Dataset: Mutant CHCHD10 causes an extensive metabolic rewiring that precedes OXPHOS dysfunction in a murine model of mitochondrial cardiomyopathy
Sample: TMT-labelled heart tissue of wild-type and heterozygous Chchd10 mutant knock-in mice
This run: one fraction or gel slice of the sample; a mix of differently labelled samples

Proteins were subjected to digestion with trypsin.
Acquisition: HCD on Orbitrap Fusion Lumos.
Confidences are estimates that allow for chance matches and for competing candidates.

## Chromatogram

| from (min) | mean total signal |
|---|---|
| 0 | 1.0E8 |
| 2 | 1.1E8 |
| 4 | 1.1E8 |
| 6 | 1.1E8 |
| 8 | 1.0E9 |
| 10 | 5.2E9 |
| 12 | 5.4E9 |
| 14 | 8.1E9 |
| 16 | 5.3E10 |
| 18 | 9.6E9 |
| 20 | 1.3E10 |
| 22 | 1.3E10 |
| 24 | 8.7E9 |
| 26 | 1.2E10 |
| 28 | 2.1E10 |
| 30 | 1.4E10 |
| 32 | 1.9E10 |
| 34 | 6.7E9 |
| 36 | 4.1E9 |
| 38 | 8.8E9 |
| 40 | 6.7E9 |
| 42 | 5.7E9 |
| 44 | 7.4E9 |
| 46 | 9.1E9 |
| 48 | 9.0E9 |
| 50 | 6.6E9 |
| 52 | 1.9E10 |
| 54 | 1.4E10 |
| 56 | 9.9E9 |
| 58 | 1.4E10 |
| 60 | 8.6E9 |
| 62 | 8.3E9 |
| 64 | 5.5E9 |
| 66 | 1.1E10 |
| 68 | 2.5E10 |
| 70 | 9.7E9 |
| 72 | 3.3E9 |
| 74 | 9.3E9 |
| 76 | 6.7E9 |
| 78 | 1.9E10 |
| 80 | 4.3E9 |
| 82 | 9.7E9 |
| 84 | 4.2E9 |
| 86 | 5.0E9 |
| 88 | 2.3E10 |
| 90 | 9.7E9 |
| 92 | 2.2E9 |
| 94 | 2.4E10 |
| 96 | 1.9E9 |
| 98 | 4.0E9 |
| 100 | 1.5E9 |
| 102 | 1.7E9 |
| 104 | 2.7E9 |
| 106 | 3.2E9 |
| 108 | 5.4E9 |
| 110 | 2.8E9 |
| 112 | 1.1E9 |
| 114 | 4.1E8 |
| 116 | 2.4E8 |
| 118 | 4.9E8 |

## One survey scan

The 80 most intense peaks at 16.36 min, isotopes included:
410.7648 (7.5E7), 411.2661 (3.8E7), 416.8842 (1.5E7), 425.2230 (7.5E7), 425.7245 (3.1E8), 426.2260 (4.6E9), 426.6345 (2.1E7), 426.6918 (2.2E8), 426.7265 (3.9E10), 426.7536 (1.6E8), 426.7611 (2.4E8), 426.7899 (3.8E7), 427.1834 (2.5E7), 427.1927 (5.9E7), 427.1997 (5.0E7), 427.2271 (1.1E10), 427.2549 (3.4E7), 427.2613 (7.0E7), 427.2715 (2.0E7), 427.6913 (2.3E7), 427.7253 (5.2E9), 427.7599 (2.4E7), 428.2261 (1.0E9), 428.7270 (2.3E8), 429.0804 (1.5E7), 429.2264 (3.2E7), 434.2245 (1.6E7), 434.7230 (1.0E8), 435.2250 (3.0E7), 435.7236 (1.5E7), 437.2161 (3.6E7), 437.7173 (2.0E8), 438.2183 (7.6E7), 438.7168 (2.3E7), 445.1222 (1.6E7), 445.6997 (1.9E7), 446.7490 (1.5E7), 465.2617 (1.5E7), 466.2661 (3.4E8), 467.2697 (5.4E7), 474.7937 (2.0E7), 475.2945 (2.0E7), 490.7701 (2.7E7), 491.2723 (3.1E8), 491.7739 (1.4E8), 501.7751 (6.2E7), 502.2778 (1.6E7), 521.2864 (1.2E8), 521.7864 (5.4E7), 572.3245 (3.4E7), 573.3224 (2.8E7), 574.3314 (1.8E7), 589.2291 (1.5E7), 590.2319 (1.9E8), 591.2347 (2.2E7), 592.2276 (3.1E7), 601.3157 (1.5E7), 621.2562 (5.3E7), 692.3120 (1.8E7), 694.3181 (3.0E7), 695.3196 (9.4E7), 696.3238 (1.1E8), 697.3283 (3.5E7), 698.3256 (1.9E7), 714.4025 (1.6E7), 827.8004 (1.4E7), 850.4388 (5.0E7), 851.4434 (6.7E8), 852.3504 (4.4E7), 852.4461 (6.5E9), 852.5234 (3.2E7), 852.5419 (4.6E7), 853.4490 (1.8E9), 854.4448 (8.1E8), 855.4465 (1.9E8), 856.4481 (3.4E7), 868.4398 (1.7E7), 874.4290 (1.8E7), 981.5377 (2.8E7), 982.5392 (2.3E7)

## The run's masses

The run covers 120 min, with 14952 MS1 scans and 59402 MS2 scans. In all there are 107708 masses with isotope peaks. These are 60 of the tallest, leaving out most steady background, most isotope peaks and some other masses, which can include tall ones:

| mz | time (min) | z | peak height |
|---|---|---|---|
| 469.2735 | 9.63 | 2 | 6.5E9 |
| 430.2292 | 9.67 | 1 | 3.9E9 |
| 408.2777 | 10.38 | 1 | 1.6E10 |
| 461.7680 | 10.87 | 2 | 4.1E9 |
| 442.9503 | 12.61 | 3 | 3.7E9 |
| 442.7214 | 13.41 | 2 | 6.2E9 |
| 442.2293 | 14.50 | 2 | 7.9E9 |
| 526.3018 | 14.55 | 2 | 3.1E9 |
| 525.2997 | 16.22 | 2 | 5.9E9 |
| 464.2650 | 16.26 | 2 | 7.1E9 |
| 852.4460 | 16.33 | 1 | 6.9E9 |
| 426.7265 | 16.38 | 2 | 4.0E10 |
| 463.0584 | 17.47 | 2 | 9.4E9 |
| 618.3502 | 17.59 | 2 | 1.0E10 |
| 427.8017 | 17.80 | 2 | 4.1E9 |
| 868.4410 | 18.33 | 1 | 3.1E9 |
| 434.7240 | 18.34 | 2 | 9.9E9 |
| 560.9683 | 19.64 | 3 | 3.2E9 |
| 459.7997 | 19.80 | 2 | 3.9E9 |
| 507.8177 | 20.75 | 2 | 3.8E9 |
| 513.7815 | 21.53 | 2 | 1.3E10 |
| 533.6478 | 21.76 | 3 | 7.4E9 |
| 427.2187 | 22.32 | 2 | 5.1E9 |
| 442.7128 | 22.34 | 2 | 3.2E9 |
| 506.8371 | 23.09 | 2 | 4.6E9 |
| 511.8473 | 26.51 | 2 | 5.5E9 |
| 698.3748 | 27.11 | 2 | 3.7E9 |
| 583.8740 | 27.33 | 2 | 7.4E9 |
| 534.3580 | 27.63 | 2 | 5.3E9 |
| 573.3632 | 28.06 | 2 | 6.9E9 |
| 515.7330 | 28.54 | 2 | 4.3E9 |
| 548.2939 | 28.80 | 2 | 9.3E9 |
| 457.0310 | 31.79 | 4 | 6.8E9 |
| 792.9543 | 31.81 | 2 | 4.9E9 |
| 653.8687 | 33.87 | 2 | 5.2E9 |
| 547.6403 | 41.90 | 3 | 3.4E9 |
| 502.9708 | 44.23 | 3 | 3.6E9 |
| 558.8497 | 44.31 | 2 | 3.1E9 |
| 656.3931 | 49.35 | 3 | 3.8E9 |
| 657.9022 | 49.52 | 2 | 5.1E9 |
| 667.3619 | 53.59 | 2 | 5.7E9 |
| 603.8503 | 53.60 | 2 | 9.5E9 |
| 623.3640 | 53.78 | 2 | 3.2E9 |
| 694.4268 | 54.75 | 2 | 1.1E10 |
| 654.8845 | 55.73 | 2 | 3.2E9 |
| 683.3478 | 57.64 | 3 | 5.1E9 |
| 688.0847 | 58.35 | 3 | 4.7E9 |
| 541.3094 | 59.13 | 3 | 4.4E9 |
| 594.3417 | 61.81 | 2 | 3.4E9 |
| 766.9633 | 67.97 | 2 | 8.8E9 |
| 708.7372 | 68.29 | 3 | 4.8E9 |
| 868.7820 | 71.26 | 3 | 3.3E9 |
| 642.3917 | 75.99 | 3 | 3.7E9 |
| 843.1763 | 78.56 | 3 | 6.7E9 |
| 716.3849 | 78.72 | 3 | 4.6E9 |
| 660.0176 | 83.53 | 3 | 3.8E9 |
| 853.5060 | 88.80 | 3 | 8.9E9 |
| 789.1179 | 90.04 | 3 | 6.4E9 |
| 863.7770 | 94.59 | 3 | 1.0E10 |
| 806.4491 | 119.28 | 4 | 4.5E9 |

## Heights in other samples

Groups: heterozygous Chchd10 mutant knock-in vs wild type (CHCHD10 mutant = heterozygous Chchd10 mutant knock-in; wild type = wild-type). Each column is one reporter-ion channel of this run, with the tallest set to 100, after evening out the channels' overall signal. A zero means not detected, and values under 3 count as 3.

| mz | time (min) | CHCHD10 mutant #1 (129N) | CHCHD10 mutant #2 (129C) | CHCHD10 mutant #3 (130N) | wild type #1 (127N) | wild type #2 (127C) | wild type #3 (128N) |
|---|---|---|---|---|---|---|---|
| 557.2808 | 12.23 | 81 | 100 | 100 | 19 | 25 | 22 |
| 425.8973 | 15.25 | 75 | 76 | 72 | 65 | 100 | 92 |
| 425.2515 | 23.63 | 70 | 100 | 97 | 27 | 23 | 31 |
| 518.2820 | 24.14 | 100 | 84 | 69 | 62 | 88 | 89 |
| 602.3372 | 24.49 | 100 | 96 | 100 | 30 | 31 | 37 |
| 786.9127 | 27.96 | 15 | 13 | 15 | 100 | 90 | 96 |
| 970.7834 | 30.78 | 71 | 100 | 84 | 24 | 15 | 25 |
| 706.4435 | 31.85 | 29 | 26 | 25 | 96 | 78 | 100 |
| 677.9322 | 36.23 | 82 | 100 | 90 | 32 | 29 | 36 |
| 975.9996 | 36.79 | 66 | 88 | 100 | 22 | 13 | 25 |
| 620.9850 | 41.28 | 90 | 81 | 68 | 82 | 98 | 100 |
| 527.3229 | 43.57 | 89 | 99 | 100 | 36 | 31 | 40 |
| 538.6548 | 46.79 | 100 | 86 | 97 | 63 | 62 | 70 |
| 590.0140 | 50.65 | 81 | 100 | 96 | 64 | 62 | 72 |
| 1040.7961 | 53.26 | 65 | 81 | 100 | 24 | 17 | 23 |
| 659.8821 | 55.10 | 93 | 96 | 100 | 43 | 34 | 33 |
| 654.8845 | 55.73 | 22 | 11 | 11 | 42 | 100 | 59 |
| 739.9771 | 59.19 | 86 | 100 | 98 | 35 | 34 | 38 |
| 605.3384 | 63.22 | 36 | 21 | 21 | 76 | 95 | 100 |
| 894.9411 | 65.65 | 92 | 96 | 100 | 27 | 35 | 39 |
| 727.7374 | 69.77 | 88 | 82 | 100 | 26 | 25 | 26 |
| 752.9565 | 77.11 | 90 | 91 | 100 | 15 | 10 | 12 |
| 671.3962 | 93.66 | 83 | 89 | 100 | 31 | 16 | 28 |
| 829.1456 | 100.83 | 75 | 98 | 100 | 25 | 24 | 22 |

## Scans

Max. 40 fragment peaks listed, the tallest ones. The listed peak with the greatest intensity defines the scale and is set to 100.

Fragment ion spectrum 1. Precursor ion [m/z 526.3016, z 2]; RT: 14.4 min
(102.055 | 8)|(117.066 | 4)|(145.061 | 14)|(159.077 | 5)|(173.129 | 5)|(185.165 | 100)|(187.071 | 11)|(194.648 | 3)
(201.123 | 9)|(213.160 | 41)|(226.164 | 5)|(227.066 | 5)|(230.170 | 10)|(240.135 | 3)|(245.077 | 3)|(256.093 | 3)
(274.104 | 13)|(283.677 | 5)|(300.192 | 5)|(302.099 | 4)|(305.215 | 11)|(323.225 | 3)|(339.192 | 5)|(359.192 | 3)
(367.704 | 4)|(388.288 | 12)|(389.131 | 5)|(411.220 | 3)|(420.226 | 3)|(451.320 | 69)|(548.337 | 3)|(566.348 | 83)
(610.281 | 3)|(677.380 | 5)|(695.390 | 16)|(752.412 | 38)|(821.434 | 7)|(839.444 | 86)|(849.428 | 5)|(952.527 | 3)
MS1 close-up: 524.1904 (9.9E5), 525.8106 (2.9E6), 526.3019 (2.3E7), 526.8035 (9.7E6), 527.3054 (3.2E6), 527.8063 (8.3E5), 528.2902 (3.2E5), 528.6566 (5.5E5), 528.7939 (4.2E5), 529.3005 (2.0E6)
Match: VLSGEDK[TMTpro], 99%
Peak labels: E immonium (102.055) | int. SG-CO (117.066) | int. SG (145.061) | int. GE-CO (159.077) | int. LS-CO (173.129) | a2 (185.165) | int. GE (187.071) | int. LS (201.123) | b2 (213.160) | int. ED-H2O (227.066) | int. ED (245.077) | int. SGE-H2O (256.093) | int. SGE (274.104) | b3 (300.192) | int. GED (302.099) | tag ion (305.215) | y4-H2O(2+) (367.704) | int. SGED (389.131) | y5-H2O(2+) (411.220) | y5(2+) (420.226) | y1 (451.320) | y2-H2O (548.337) | y2 (566.348) | y3-H2O (677.380) | y3 (695.390) | y4 (752.412) | y5-H2O (821.434) | y5 (839.444) | y6 (952.527)

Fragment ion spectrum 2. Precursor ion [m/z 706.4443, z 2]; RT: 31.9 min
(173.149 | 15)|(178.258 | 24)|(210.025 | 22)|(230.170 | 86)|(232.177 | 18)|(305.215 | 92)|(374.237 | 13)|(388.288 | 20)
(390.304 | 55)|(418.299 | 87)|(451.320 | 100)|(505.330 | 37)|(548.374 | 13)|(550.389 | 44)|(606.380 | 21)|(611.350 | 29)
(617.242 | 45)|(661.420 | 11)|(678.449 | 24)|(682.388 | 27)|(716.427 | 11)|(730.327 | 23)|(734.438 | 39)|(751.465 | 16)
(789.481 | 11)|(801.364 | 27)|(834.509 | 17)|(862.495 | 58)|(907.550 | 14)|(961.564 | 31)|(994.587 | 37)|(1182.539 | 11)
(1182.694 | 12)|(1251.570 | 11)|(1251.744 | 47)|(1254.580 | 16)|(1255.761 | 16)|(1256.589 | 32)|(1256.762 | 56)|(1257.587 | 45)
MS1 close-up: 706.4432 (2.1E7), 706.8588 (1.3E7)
Match: [TMTpro]-ISTQQVK[TMTpro], 99%
Peak labels: tag ion (305.215) | a1 (390.304) | b1 (418.299) | y1 (451.320) | b2 (505.330) | y2 (550.389) | b3 (606.380) | y3-NH3 (661.420) | y3 (678.449) | b4-H2O (716.427) | b4 (734.438) | y4-NH3 (789.481) | b5 (862.495) | y5 (907.550) | b6 (961.564) | y6 (994.587)

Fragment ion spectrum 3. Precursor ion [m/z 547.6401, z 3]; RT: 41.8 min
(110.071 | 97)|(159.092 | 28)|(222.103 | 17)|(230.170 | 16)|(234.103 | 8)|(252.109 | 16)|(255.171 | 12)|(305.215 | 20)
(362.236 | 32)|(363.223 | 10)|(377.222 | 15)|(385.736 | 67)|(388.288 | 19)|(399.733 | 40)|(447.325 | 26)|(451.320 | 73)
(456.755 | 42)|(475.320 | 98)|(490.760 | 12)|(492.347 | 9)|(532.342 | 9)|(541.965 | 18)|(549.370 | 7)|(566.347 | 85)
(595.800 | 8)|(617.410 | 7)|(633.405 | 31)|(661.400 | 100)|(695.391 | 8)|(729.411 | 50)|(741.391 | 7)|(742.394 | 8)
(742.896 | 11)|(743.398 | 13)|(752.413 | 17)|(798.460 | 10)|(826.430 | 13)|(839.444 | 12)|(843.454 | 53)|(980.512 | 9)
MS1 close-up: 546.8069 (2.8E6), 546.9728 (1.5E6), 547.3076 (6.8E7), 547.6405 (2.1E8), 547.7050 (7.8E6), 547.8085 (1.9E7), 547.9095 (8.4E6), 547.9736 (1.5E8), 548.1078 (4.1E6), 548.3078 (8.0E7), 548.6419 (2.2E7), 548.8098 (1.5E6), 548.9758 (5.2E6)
Match: [TMTpro]-GIWHNYDK[TMTpro], 99%
Peak labels: H immonium (110.071) | W immonium (159.092) | int. HN (252.109) | tag ion (305.215) | b1 (362.236) | b4(2+) (399.733) | a2 (447.325) | y1 (451.320) | b5(2+) (456.755) | b2 (475.320) | y5(2+) (490.760) | p-NH3(3+) (541.965) | y2 (566.347) | b7(2+) (595.800) | a3 (633.405) | b3 (661.400) | y3 (729.411) | b4 (798.460) | y4-NH3 (826.430) | y4 (843.454) | y5 (980.512)

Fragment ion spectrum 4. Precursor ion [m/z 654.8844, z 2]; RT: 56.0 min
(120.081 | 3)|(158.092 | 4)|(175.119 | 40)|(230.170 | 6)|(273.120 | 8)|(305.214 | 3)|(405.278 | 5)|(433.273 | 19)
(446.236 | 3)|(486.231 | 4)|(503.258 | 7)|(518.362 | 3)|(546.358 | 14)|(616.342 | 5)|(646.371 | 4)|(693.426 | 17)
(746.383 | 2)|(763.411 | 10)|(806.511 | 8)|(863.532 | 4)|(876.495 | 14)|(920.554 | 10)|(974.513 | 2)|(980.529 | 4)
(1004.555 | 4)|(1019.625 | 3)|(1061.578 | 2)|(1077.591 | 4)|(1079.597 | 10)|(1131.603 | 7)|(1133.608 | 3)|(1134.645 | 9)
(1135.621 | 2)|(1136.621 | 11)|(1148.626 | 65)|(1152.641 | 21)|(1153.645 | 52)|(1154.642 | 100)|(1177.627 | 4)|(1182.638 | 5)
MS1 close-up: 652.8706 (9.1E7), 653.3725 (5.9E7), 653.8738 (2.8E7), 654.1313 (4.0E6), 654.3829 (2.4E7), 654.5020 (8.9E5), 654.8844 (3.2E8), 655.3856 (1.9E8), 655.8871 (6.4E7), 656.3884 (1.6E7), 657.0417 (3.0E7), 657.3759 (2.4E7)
Match: [TMTpro]-QIFLGGVDR, 99%
Peak labels: F immonium (120.081) | y1-NH3 (158.092) | y1 (175.119) | y2-NH3 (273.120) | tag ion (305.214) | a1 (405.278) | b1 (433.273) | y4 (446.236) | y5-NH3 (486.231) | y5 (503.258) | a2 (518.362) | b2 (546.358) | y6 (616.342) | p-NH3(2+) (646.371) | b3 (693.426) | y7-NH3 (746.383) | y7 (763.411) | b4 (806.511) | b5 (863.532) | y8 (876.495) | b6 (920.554) | b7 (1019.625) | b8 (1134.645)

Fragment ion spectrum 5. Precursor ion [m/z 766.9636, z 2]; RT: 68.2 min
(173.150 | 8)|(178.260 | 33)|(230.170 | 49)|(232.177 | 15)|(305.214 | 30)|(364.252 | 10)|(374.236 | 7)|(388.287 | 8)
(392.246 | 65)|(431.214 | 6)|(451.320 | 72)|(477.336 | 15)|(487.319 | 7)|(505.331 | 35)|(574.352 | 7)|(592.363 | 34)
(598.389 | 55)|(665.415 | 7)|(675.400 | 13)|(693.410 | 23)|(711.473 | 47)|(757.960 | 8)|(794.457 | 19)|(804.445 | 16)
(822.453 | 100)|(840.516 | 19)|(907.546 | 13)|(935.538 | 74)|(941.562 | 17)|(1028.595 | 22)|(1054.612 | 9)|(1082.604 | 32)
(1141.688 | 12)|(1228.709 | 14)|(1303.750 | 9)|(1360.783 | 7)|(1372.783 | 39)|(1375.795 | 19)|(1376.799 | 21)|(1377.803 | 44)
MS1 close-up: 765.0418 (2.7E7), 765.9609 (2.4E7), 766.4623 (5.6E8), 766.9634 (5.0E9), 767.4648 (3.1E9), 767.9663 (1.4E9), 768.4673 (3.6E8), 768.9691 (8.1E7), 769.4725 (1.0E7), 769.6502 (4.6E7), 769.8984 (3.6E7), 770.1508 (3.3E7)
Match: [TMTpro]-SLSTELFK[TMTpro], 50%; [TMTpro]-SLSTEIFK[TMTpro], 50%
Peak labels, taking the likeliest candidate: tag ion (305.214) | a1 (364.252) | b1 (392.246) | int. LSTE (431.214) | y1 (451.320) | a2 (477.336) | b2-H2O (487.319) | b2 (505.331) | b3-H2O (574.352) | b3 (592.363) | y2 (598.389) | a4 (665.415) | b4-H2O (675.400) | b4 (693.410) | y3 (711.473) | p-H2O(2+) (757.960) | a5 (794.457) | b5-H2O (804.445) | b5 (822.453) | y4 (840.516) | a6 (907.546) | b6 (935.538) | y5 (941.562) | y6 (1028.595) | a7 (1054.612) | b7 (1082.604) | y7 (1141.688)

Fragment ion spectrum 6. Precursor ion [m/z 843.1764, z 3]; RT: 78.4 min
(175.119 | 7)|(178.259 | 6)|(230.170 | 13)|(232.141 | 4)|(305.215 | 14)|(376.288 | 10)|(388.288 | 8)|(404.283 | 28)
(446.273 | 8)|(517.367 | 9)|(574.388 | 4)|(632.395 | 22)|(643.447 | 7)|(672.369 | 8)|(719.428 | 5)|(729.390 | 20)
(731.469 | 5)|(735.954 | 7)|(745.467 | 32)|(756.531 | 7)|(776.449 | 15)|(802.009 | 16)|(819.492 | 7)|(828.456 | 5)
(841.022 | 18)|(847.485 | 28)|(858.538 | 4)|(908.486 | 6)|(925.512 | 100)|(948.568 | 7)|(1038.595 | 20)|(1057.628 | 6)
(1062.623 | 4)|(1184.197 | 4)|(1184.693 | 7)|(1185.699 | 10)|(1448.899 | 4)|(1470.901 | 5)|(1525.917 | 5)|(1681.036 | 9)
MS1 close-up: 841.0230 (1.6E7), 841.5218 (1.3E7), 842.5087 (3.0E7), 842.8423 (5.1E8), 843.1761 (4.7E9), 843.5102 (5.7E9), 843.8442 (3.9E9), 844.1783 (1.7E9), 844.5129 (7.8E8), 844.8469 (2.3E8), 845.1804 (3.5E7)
Match: [TMTpro]-VLDSGAPIK[TMTpro]IPVGPETLGR, 99%
Peak labels: y1 (175.119) | y2 (232.141) | tag ion (305.215) | a1 (376.288) | b1 (404.283) | y4 (446.273) | b2 (517.367) | b3 (632.395) | int. PIK[TMTpro] (643.447) | y6 (672.369) | b4 (719.428) | y7 (729.390) | y11(2+) (735.954) | b9(2+) (745.467) | int. PIK[TMTpro]I (756.531) | b5 (776.449) | b10(2+) (802.009) | a6 (819.492) | y8 (828.456) | y13(2+) (841.022) | b6 (847.485) | y9-NH3 (908.486) | y9 (925.512) | y16(2+) (948.568) | y10 (1038.595) | b8 (1057.628) | y18(2+) (1062.623) | y11 (1470.901) | y13 (1681.036)

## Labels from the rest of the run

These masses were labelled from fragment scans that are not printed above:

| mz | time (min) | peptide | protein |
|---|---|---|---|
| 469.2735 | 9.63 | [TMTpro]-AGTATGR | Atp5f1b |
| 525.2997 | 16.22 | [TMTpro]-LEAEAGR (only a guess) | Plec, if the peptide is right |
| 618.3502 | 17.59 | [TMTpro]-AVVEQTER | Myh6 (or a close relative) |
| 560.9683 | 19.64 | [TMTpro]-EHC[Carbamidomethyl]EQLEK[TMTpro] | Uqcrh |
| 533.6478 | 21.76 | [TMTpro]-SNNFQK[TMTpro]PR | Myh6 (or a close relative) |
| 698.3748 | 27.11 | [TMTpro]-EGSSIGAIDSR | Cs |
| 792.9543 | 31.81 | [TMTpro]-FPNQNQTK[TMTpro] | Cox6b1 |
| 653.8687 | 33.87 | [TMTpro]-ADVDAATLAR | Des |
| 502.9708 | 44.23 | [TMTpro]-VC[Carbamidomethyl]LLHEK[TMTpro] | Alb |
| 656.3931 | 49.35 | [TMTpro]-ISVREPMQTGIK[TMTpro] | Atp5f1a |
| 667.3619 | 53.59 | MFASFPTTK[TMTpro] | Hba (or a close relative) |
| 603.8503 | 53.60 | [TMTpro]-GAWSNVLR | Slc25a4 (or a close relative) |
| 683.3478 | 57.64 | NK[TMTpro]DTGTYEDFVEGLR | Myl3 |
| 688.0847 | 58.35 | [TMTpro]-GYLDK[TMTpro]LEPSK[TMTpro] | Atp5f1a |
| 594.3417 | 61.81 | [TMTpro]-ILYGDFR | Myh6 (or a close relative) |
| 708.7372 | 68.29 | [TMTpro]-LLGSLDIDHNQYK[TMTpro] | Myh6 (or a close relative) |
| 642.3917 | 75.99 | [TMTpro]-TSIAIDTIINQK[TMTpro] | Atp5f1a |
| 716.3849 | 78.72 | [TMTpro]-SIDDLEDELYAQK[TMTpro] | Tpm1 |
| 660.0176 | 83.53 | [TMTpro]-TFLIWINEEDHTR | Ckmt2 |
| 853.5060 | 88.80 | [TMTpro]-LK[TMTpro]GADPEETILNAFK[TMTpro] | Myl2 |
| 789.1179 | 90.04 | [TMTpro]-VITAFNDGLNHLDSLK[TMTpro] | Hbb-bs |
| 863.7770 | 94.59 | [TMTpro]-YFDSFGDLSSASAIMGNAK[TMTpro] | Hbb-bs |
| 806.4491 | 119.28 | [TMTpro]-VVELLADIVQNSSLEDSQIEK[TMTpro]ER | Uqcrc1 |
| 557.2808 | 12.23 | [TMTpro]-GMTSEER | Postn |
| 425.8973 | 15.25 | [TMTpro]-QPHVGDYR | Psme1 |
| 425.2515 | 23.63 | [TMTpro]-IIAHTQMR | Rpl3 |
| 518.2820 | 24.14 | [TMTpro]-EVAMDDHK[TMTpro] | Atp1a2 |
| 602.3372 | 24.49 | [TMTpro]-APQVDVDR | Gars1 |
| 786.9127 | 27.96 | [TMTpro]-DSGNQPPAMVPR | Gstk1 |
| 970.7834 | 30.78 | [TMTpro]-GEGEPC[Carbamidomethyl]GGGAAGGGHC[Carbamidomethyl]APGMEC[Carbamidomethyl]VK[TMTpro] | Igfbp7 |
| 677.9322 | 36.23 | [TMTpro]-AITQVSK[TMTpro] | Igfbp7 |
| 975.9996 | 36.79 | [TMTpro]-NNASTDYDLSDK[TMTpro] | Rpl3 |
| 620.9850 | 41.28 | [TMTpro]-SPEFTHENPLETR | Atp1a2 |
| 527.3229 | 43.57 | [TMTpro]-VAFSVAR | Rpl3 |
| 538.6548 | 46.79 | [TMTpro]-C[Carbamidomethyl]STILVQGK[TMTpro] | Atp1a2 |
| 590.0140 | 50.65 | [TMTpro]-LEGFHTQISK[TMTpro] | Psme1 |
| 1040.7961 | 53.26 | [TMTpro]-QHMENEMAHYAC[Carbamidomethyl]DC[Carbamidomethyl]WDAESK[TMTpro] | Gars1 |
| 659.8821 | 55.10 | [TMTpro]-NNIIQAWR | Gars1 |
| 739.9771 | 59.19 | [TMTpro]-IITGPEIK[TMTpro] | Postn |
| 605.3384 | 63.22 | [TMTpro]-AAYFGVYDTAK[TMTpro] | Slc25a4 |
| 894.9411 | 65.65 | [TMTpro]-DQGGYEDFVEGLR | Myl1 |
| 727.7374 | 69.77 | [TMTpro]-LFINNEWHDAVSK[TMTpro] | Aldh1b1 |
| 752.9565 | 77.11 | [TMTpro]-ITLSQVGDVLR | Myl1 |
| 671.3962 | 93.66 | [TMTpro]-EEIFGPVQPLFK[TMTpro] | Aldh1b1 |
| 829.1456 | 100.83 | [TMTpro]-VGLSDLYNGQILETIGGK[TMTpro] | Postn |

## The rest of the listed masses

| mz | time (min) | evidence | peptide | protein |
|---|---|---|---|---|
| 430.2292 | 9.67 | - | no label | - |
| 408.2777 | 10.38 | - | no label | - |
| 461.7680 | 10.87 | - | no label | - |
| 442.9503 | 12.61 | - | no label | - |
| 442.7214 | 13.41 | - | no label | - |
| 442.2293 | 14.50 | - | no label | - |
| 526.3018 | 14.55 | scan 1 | VLSGEDK[TMTpro] | Hba (or a close relative) |
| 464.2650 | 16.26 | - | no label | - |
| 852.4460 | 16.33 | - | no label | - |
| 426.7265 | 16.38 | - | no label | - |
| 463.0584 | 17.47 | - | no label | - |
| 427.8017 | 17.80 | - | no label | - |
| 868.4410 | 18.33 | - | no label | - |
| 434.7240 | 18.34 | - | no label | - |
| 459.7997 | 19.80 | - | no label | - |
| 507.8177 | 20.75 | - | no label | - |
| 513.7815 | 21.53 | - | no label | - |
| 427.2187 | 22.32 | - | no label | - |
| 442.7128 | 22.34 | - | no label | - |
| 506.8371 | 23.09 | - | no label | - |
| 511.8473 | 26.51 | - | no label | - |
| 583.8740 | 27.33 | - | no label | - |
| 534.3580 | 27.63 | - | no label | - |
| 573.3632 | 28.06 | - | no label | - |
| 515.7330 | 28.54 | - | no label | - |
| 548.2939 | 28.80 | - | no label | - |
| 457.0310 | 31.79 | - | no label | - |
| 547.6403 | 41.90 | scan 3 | [TMTpro]-GIWHNYDK[TMTpro] | Ckmt2 |
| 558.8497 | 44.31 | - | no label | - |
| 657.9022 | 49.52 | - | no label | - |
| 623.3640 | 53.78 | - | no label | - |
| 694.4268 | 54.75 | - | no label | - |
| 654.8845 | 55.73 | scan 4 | [TMTpro]-QIFLGGVDR | Slc25a4 |
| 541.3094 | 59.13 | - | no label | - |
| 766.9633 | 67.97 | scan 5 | [TMTpro]-SLSTELFK[TMTpro] (I or L uncertain) | Myh6 (or a close relative) |
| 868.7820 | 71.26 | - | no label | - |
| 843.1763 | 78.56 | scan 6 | [TMTpro]-VLDSGAPIK[TMTpro]IPVGPETLGR | Atp5f1b |
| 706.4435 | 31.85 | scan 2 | [TMTpro]-ISTQQVK[TMTpro] | Gstk1 |

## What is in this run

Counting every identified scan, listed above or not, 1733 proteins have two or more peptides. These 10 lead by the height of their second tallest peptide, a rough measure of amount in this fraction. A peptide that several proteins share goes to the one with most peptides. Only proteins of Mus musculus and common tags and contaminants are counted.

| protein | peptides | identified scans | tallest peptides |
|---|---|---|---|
| Myosin-6 (Myh6, Q02566) | 155 | 471 | 1.0E10 8.8E9 7.4E9 |
| Actin, alpha cardiac muscle 1 (Actc1, P68033) (or a close relative) | 38 | 196 | 1.1E10 7.4E9 6.7E9 |
| ATP synthase F(1) complex catalytic subunit beta, mitochondrial (Atp5f1b, P56480) | 32 | 107 | 6.7E9 6.5E9 1.3E9 |
| Beta-globin (Hbb-bs, A8DUK4) | 24 | 197 | 1.0E10 6.4E9 1.8E9 |
| ATP synthase F(1) complex subunit alpha, mitochondrial (Atp5f1a, Q03265) | 36 | 122 | 4.7E9 3.8E9 3.7E9 |
| Creatine kinase S-type, mitochondrial (Ckmt2, Q6P8J7) | 22 | 104 | 3.8E9 3.4E9 2.3E9 |
| ADP/ATP translocase 1 (Slc25a4, P48962) | 20 | 55 | 9.5E9 3.2E9 1.2E9 |
| Hemoglobin subunit alpha (Hba, P01942) | 16 | 79 | 5.7E9 3.1E9 1.1E9 |
| Citrate synthase, mitochondrial (Cs, Q9CZU6) | 15 | 42 | 3.7E9 3.0E9 1.6E8 |
| Desmin (Des, P31001) | 39 | 78 | 5.2E9 2.9E9 2.7E9 |

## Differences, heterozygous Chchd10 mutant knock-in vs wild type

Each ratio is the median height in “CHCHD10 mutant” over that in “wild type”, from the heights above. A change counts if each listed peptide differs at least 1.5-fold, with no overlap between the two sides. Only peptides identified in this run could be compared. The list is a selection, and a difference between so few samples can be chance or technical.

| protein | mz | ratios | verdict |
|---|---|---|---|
| Myosin light chain 1/3, skeletal muscle isoform (Myl1, P05977) | 752.9565, 894.9411 | 7.6, 2.7 | up in CHCHD10 mutant |
| Periostin (Postn, Q62009) | 557.2808, 829.1456, 739.9771 | 4.5, 4.1, 2.8 | up in CHCHD10 mutant |
| Large ribosomal subunit protein uL3 (Rpl3, P27659) | 425.2515, 527.3229, 975.9996 | 3.6, 2.8, 4 | up in CHCHD10 mutant |
| Aldehyde dehydrogenase X, mitochondrial (Aldh1b1, Q9CZS1) | 727.7374, 671.3962 | 3.4, 3.2 | up in CHCHD10 mutant |
| Glycine--tRNA ligase (Gars1, Q9CZD3) | 659.8821, 602.3372, 1040.7961 | 2.8, 3.2, 3.5 | up in CHCHD10 mutant |
| Insulin-like growth factor-binding protein 7 (Igfbp7, Q3UFA6) | 677.9322, 970.7834 | 2.8, 3.5 | up in CHCHD10 mutant |
| Proteasome activator complex subunit 1 (Psme1, P97371) | 590.0140, 425.8973 | 1.5, 0.82 | no clear difference |
| Sodium/potassium-transporting ATPase subunit alpha-2 (Atp1a2, Q6PIE5) | 538.6548, 518.2820, 620.9850 | 1.54, 0.95, 0.83 | no clear difference |
| Glutathione S-transferase kappa 1 (Gstk1, Q9DCM2) | 706.4435, 786.9127 | 0.27, 0.16 | down in CHCHD10 mutant |
| ADP/ATP translocase 1 (Slc25a4, P48962) | 654.8845, 605.3384 | 0.19, 0.22 | down in CHCHD10 mutant |

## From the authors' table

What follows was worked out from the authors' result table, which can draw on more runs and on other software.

Title: Protein abundance in wild-type mouse heart (1 to 240 of 4816)

Whole hearts from wild-type mice were lysed in urea and their proteins measured by isobaric-tag mass spectrometry. These animals are the healthy controls in a study of a knock-in mouse carrying a disease-causing mutation in CHCHD10, a mitochondrial protein linked to inherited mitochondrial disease in humans.

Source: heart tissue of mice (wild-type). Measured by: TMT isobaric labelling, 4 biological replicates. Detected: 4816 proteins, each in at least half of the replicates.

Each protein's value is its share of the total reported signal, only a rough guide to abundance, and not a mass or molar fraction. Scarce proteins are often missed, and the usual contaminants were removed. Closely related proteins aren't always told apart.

Myosin-6 (Myh6): 93000 ppm; Actin, alpha cardiac muscle 1 (Actc1): 83000 ppm; Tropomyosin alpha-1 chain (Tpm1): 41000 ppm; Myosin regulatory light chain 2, ventricular/cardiac muscle isoform (Myl2): 41000 ppm; Hemoglobin subunit alpha (Hba): 35000 ppm; Beta-globin (Hbb-bs): 30000 ppm; ATP synthase F(1) complex catalytic subunit beta, mitochondrial (Atp5f1b): 29000 ppm; ATP synthase F(1) complex subunit alpha, mitochondrial (Atp5f1a): 26000 ppm; Myosin light chain 3 (Myl3): 24000 ppm; Titin (Ttn): 15000 ppm; ADP/ATP translocase 1 (Slc25a4): 14000 ppm; Troponin I, cardiac muscle (Tnni3): 7800 ppm; Myosin-binding protein C, cardiac-type (Mybpc3): 7600 ppm; Alpha-actinin-2 (Actn2): 6600 ppm; Creatine kinase S-type, mitochondrial (Ckmt2): 6300 ppm; NAD(P) transhydrogenase, mitochondrial (Nnt): 5300 ppm; Solute carrier family 25 member 3 (Slc25a3): 5200 ppm; Isocitrate dehydrogenase [NADP], mitochondrial (Idh2): 4300 ppm; Trifunctional enzyme subunit alpha, mitochondrial (Hadha): 4300 ppm; Malate dehydrogenase, mitochondrial (Mdh2): 4300 ppm; Cytochrome c oxidase subunit 5B, mitochondrial (Cox5b): 4300 ppm; Medium-chain specific acyl-CoA dehydrogenase, mitochondrial (Acadm): 4100 ppm; Citrate synthase, mitochondrial (Cs): 3900 ppm; Troponin T, cardiac muscle (Tnnt2): 3900 ppm; Myomesin 2 (Myom2): 3800 ppm; Desmin (Des): 3600 ppm.
NADH-ubiquinone oxidoreductase 75 kDa subunit, mitochondrial (Ndufs1): 3600 ppm; Sarcoplasmic/endoplasmic reticulum calcium ATPase 2 (Atp2a2): 3400 ppm; Very long-chain specific acyl-CoA dehydrogenase, mitochondrial (Acadvl): 3300 ppm; Heat shock cognate 71 kDa protein (Hspa8): 3300 ppm; Non-selective voltage-gated ion channel VDAC1 (Vdac1): 3200 ppm; Trifunctional enzyme subunit beta, mitochondrial (Hadhb): 3200 ppm; Albumin (Alb): 3000 ppm; Aconitate hydratase, mitochondrial (Aco2): 2900 ppm; 60 kDa heat shock protein, mitochondrial (Hspd1): 2900 ppm; Cytochrome b-c1 complex subunit 2, mitochondrial (Uqcrc2): 2800 ppm; Succinate dehydrogenase [ubiquinone] flavoprotein subunit, mitochondrial (Sdha): 2800 ppm; Spectrin alpha chain, non-erythrocytic 1 (Sptan1): 2800 ppm; Cytochrome b-c1 complex subunit 1, mitochondrial (Uqcrc1): 2700 ppm; Myomesin-1 (Myom1): 2700 ppm; Pyruvate dehydrogenase E1 component subunit alpha, somatic form, mitochondrial (Pdha1): 2700 ppm; Dihydrolipoyl dehydrogenase, mitochondrial (Dld): 2600 ppm; Cytochrome c oxidase subunit 5A, mitochondrial (Cox5a): 2600 ppm; Cytochrome c oxidase subunit 6B1 (Cox6b1): 2600 ppm; 3-ketoacyl-CoA thiolase, mitochondrial (Acaa2): 2600 ppm; Stress-70 protein, mitochondrial (Hspa9): 2500 ppm; Long-chain specific acyl-CoA dehydrogenase, mitochondrial (Acadl): 2500 ppm; Electron transfer flavoprotein-ubiquinone oxidoreductase, mitochondrial (Etfdh): 2400 ppm; Long-chain-fatty-acid--CoA ligase 1 (Acsl1): 2400 ppm; 2-oxoglutarate dehydrogenase complex component E1 (Ogdh): 2400 ppm; Cytochrome b-c1 complex subunit Rieske, mitochondrial (Uqcrfs1): 2400 ppm; Plectin (Plec): 2300 ppm.
MICOS complex subunit Mic60 (Immt): 2300 ppm; Laminin subunit alpha-2 (Lama2): 2300 ppm; ATP synthase F(1) complex subunit gamma, mitochondrial (Atp5f1c): 2200 ppm; Cytochrome c oxidase subunit 4 isoform 1, mitochondrial (Cox4i1): 2200 ppm; Succinate dehydrogenase [ubiquinone] iron-sulfur subunit, mitochondrial (Sdhb): 2100 ppm; NADH dehydrogenase [ubiquinone] iron-sulfur protein 3, mitochondrial (Ndufs3): 2000 ppm; Aspartate aminotransferase, mitochondrial (Got2): 2000 ppm; Succinate--CoA ligase [ADP-forming] subunit beta, mitochondrial (Sucla2): 1900 ppm; Delta(3,5)-Delta(2,4)-dienoyl-CoA isomerase, mitochondrial (Ech1): 1900 ppm; Acetyl-CoA acetyltransferase, mitochondrial (Acat1): 1800 ppm; Myosin-4 (Myh4): 1800 ppm; Glycogen phosphorylase, muscle form (Pygm): 1800 ppm; Cytochrome c, somatic (Cycs): 1800 ppm; Glyceraldehyde-3-phosphate dehydrogenase (Gapdh): 1800 ppm; ATP synthase peripheral stalk subunit d, mitochondrial (Atp5pd): 1800 ppm; NADH dehydrogenase [ubiquinone] flavoprotein 1, mitochondrial (Ndufv1): 1800 ppm; Cytochrome b-c1 complex subunit 7 (Uqcrb): 1700 ppm; Enoyl-CoA hydratase, mitochondrial (Echs1): 1700 ppm; Sarcalumenin (Srl): 1700 ppm; Elongation factor 1-alpha 2 (Eef1a2): 1700 ppm; Creatine kinase M-type (Ckm): 1700 ppm; Isocitrate dehydrogenase [NAD] subunit alpha, mitochondrial (Idh3a): 1700 ppm; 2,4-dienoyl-CoA reductase [(3E)-enoyl-CoA-producing], mitochondrial (Decr1): 1600 ppm; Endoplasmic reticulum chaperone BiP (Hspa5): 1600 ppm; Hydroxyacyl-coenzyme A dehydrogenase, mitochondrial (Hadh): 1600 ppm; ATP synthase peripheral stalk subunit OSCP, mitochondrial (Atp5po): 1600 ppm.
Carnitine O-palmitoyltransferase 2, mitochondrial (Cpt2): 1500 ppm; Spectrin beta chain, non-erythrocytic 1 (Sptbn1): 1500 ppm; Cytochrome c oxidase subunit NDUFA4 (Ndufa4): 1500 ppm; Leucine-rich PPR motif-containing protein, mitochondrial (Lrpprc): 1500 ppm; NADH dehydrogenase [ubiquinone] iron-sulfur protein 2, mitochondrial (Ndufs2): 1500 ppm; Laminin subunit beta-1 (Lamb1): 1500 ppm; Tubulin beta-4B chain (Tubb4b): 1500 ppm; Cytochrome c oxidase subunit 2 (Mtco2): 1400 ppm; Dihydrolipoyllysine-residue acetyltransferase component of pyruvate dehydrogenase complex, mitochondrial (Dlat): 1400 ppm; Abscission/NoCut checkpoint regulator (Zfyve19): 1400 ppm; Heat shock protein HSP 90-beta (Hsp90ab1): 1400 ppm; Cytochrome c1, heme protein, mitochondrial (Cyc1): 1400 ppm; Basement membrane-specific heparan sulfate proteoglycan core protein (Hspg2): 1400 ppm; LIM domain-binding protein 3 (Ldb3): 1400 ppm; Laminin subunit gamma-1 (Lamc1): 1400 ppm; Myoglobin (Mb): 1300 ppm; Pyruvate dehydrogenase E1 component subunit beta, mitochondrial (Pdhb): 1300 ppm; Myosin-3 (Myh3): 1300 ppm; Carnitine O-palmitoyltransferase 1, muscle isoform (Cpt1b): 1300 ppm; AHNAK nucleoprotein (Ahnak): 1300 ppm; Dihydrolipoyllysine-residue succinyltransferase component of 2-oxoglutarate dehydrogenase complex, mitochondrial (Dlst): 1300 ppm; NADH dehydrogenase [ubiquinone] 1 alpha subcomplex subunit 9, mitochondrial (Ndufa9): 1300 ppm; ATP synthase peripheral stalk subunit b, mitochondrial (Atp5pb): 1300 ppm; Complement C3 (C3): 1300 ppm; von Willebrand factor A domain-containing protein 8 (Vwa8): 1300 ppm; Cytochrome c oxidase subunit 7A1, mitochondrial (Cox7a1): 1300 ppm.
Nebulette (Nebl): 1200 ppm; ATP synthase peripheral stalk subunit F6, mitochondrial (Atp5pf): 1200 ppm; Vinculin (Vcl): 1200 ppm; Mitochondrial 2-oxoglutarate/malate carrier protein (Slc25a11): 1200 ppm; NADH dehydrogenase [ubiquinone] 1 alpha subcomplex subunit 10, mitochondrial (Ndufa10): 1200 ppm; Pyruvate kinase PKM (Pkm): 1100 ppm; Moesin (Msn): 1100 ppm; Sodium/potassium-transporting ATPase subunit alpha-1 (Atp1a1): 1100 ppm; Fructose-bisphosphate aldolase A (Aldoa): 1100 ppm; NADH dehydrogenase [ubiquinone] iron-sulfur protein 8, mitochondrial (Ndufs8): 1100 ppm; Non-selective voltage-gated ion channel VDAC2 (Vdac2): 1100 ppm; Transitional endoplasmic reticulum ATPase (Vcp): 1100 ppm; Electrogenic aspartate/glutamate antiporter SLC25A12, mitochondrial (Slc25a12): 1100 ppm; Apolipoprotein A-I (Apoa1): 1100 ppm; Histone H4 (H4c1): 1100 ppm; ATP-dependent 6-phosphofructokinase, muscle type (Pfkm): 1100 ppm; Carnitine O-acetyltransferase (Crat): 1100 ppm; Calsequestrin-2 (Casq2): 1100 ppm; NADH dehydrogenase [ubiquinone] 1 beta subcomplex subunit 5, mitochondrial (Ndufb5): 1000 ppm; Short-chain specific acyl-CoA dehydrogenase, mitochondrial (Acads): 1000 ppm; Vimentin (Vim): 1000 ppm; Electron transfer flavoprotein subunit alpha, mitochondrial (Etfa): 1000 ppm; Annexin A6 (Anxa6): 1000 ppm; ATP synthase F(0) complex subunit e, mitochondrial (Atp5me): 990 ppm; Alpha-crystallin B chain (Cryab): 980 ppm; Elongation factor 2 (Eef2): 970 ppm.
Fumarate hydratase, mitochondrial (Fh): 970 ppm; NADH dehydrogenase [ubiquinone] flavoprotein 2, mitochondrial (Ndufv2): 960 ppm; NADH dehydrogenase [ubiquinone] 1 alpha subcomplex subunit 7 (Ndufa7): 960 ppm; Nidogen-1 (Nid1): 950 ppm; Myosin-7 (Myh7): 950 ppm; Protein NipSnap homolog 2 (Nipsnap2): 940 ppm; Endoplasmin (Hsp90b1): 940 ppm; Elongation factor Tu, mitochondrial (Tufm): 930 ppm; ATP synthase F(1) complex subunit delta, mitochondrial (Atp5f1d): 930 ppm; Succinate--CoA ligase [ADP/GDP-forming] subunit alpha, mitochondrial (Suclg1): 930 ppm; Fatty acid-binding protein, adipocyte (Fabp4): 930 ppm; non-specific serine/threonine protein kinase (Obscn): 910 ppm; Tubulin alpha-1B chain (Tuba1b): 910 ppm; MICOS complex subunit Mic19 (Chchd3): 900 ppm; Succinyl-CoA:3-ketoacid coenzyme A transferase 1, mitochondrial (Oxct1): 900 ppm; Cytochrome c oxidase subunit 6C (Cox6c): 900 ppm; Isovaleryl-CoA dehydrogenase, mitochondrial (Ivd): 880 ppm; Clathrin heavy chain 1 (Cltc): 880 ppm; Propionyl-CoA carboxylase alpha chain, mitochondrial (Pcca): 850 ppm; Histone H2B type 1-F/J/L (H2bc7/H2bc12/Hist1h2bp/…): 850 ppm; Dynamin-like GTPase OPA1, mitochondrial (Opa1): 830 ppm; Alpha-enolase (Eno1): 820 ppm; Fibrinogen alpha chain (Fga): 800 ppm; Mitochondrial carnitine/acylcarnitine carrier protein (Slc25a20): 790 ppm; Hexokinase-1 (Hk1): 780 ppm; Electron transfer flavoprotein subunit beta (Etfb): 760 ppm.
14-3-3 protein epsilon (Ywhae): 760 ppm; NADH dehydrogenase [ubiquinone] iron-sulfur protein 6, mitochondrial (Ndufs6): 760 ppm; Spectrin alpha chain, erythrocytic 1 (Spta1): 760 ppm; Cytochrome b-c1 complex subunit 8 (Uqcrq): 750 ppm; NADH dehydrogenase [ubiquinone] 1 alpha subcomplex subunit 13 (Ndufa13): 750 ppm; Non-selective voltage-gated ion channel VDAC3 (Vdac3): 730 ppm; Glycogen phosphorylase, brain form (Pygb): 720 ppm; Electrogenic aspartate/glutamate antiporter SLC25A13, mitochondrial (Slc25a13): 720 ppm; Malate dehydrogenase, cytoplasmic (Mdh1): 720 ppm; Protein disulfide-isomerase A3 (Pdia3): 710 ppm; Lon protease homolog, mitochondrial (Lonp1): 710 ppm; Beta-enolase (Eno3): 710 ppm; Cytochrome b-c1 complex subunit 6, mitochondrial (Uqcrh): 710 ppm; Cytoplasmic dynein 1 heavy chain 1 (Dync1h1): 710 ppm; ATPase inhibitor, mitochondrial (Atp5if1): 710 ppm; Lipoamide acyltransferase component of branched-chain alpha-keto acid dehydrogenase complex, mitochondrial (Dbt): 710 ppm; Histone H2AX (H2ax): 700 ppm; Prelamin-A/C (Lmna): 700 ppm; Caveolae-associated protein 1 (Cavin1): 690 ppm; NADH dehydrogenase [ubiquinone] 1 alpha subcomplex subunit 8 (Ndufa8): 680 ppm; Filamin-C (Flnc): 670 ppm; Methylmalonate-semialdehyde/malonate-semialdehyde dehydrogenase [acylating], mitochondrial (Aldh6a1): 670 ppm; ATP synthase F(1) complex subunit epsilon, mitochondrial (Atp5f1e): 670 ppm; Myozenin-2 (Myoz2): 670 ppm; Stress-induced-phosphoprotein 1 (Stip1): 660 ppm; Ubiquinone biosynthesis protein COQ9, mitochondrial (Coq9): 660 ppm.
Gm20425: 660 ppm; Protein NDRG2 (Ndrg2): 660 ppm; Glutamate dehydrogenase 1, mitochondrial (Glud1): 650 ppm; Methylcrotonoyl-CoA carboxylase subunit alpha, mitochondrial (Mccc1): 630 ppm; NADH dehydrogenase [ubiquinone] 1 beta subcomplex subunit 9 (Ndufb9): 620 ppm; Isocitrate dehydrogenase (Idh3b): 620 ppm; 10 kDa heat shock protein, mitochondrial (Hspe1): 620 ppm; Enoyl-CoA delta isomerase 1, mitochondrial (Eci1): 620 ppm; Laminin subunit beta-2 (Lamb2): 620 ppm; Histidine rich calcium binding protein (Hrc): 610 ppm; Spectrin beta chain (Sptb): 610 ppm; Sodium/potassium-transporting ATPase subunit beta-1 (Atp1b1): 610 ppm; Myosin-9 (Myh9): 600 ppm; Peroxiredoxin-2 (Prdx2): 590 ppm; Prohibitin-2 (Phb2): 590 ppm; Prohibitin 1 (Phb1): 590 ppm; Enoyl-CoA delta isomerase 2 (Eci2): 590 ppm; Cysteine and glycine-rich protein 3 (Csrp3): 590 ppm; NADH dehydrogenase [ubiquinone] iron-sulfur protein 7, mitochondrial (Ndufs7): 580 ppm; Isocitrate dehydrogenase [NAD] subunit gamma 1, mitochondrial (Idh3g): 580 ppm; 2-oxoglutarate dehydrogenase-like, mitochondrial (Ogdhl): 580 ppm; Tripartite motif-containing protein 72 (Trim72): 570 ppm; NADH dehydrogenase [ubiquinone] 1 beta subcomplex subunit 10 (Ndufb10): 570 ppm; Histone H1.2 (H1-2): 560 ppm; Aspartate aminotransferase, cytoplasmic (Got1): 560 ppm; Protein-glutamine gamma-glutamyltransferase 2 (Tgm2): 560 ppm.
Apoptosis-inducing factor 1, mitochondrial (Aifm1): 560 ppm; Calreticulin (Calr): 550 ppm; Nascent polypeptide-associated complex subunit alpha, muscle-specific form (Naca): 550 ppm; Acyl-Coenzyme A dehydrogenase family, member 12 (Acad12): 550 ppm; Heterogeneous nuclear ribonucleoproteins A2/B1 (Hnrnpa2b1): 540 ppm; Talin-1 (Tln1): 530 ppm; Lamin-B1 (Lmnb1): 530 ppm; Fibrinogen beta chain (Fgb): 520 ppm; Rab GDP dissociation inhibitor beta (Gdi2): 520 ppm; NADH dehydrogenase [ubiquinone] 1 subunit C2 (Ndufc2): 520 ppm; Ryanodine receptor 2 (Ryr2): 520 ppm; ADP/ATP translocase 2 (Slc25a5): 520 ppm; Pregnancy zone protein (Pzp): 510 ppm; Tropomyosin 3, gamma (Tpm3): 510 ppm; Dehydrogenase/reductase SDR family member 4 (Dhrs4): 510 ppm; Hexokinase-2 (Hk2): 510 ppm; 14-3-3 protein zeta/delta (Ywhaz): 510 ppm; L-lactate dehydrogenase B chain (Ldhb): 510 ppm; Phosphoglycerate mutase 2 (Pgam2): 500 ppm; Annexin A5 (Anxa5): 500 ppm; Hydroxysteroid dehydrogenase-like protein 2 (Hsdl2): 500 ppm; Neurofilament medium polypeptide (Nefm): 500 ppm; Myelin basic protein (Mbp): 500 ppm; EH domain-containing protein 2 (Ehd2): 500 ppm; Cathepsin D (Ctsd): 500 ppm; Alpha-actinin-4 (Actn4): 490 ppm.
Superoxide dismutase [Mn], mitochondrial (Sod2): 490 ppm; NADH dehydrogenase [ubiquinone] iron-sulfur protein 4, mitochondrial (Ndufs4): 490 ppm; Pyruvate dehydrogenase protein X component, mitochondrial (Pdhx): 490 ppm; Glycogen debranching enzyme (Agl): 490 ppm; ATP synthase F(0) complex subunit f, mitochondrial (Atp5mf): 490 ppm; Heat shock 70 kDa protein 4 (Hspa4): 490 ppm.

Sarcomeric proteins lead the list, including cardiac myosin heavy chain (Myh6), cardiac actin, tropomyosin and the ventricular light chain Myl2, alongside the mitochondrial ATP synthase subunits, the ADP/ATP translocase and fatty-acid oxidation enzymes that fuel heart muscle. Haemoglobin chains and albumin rank high, reflecting blood retained in the tissue.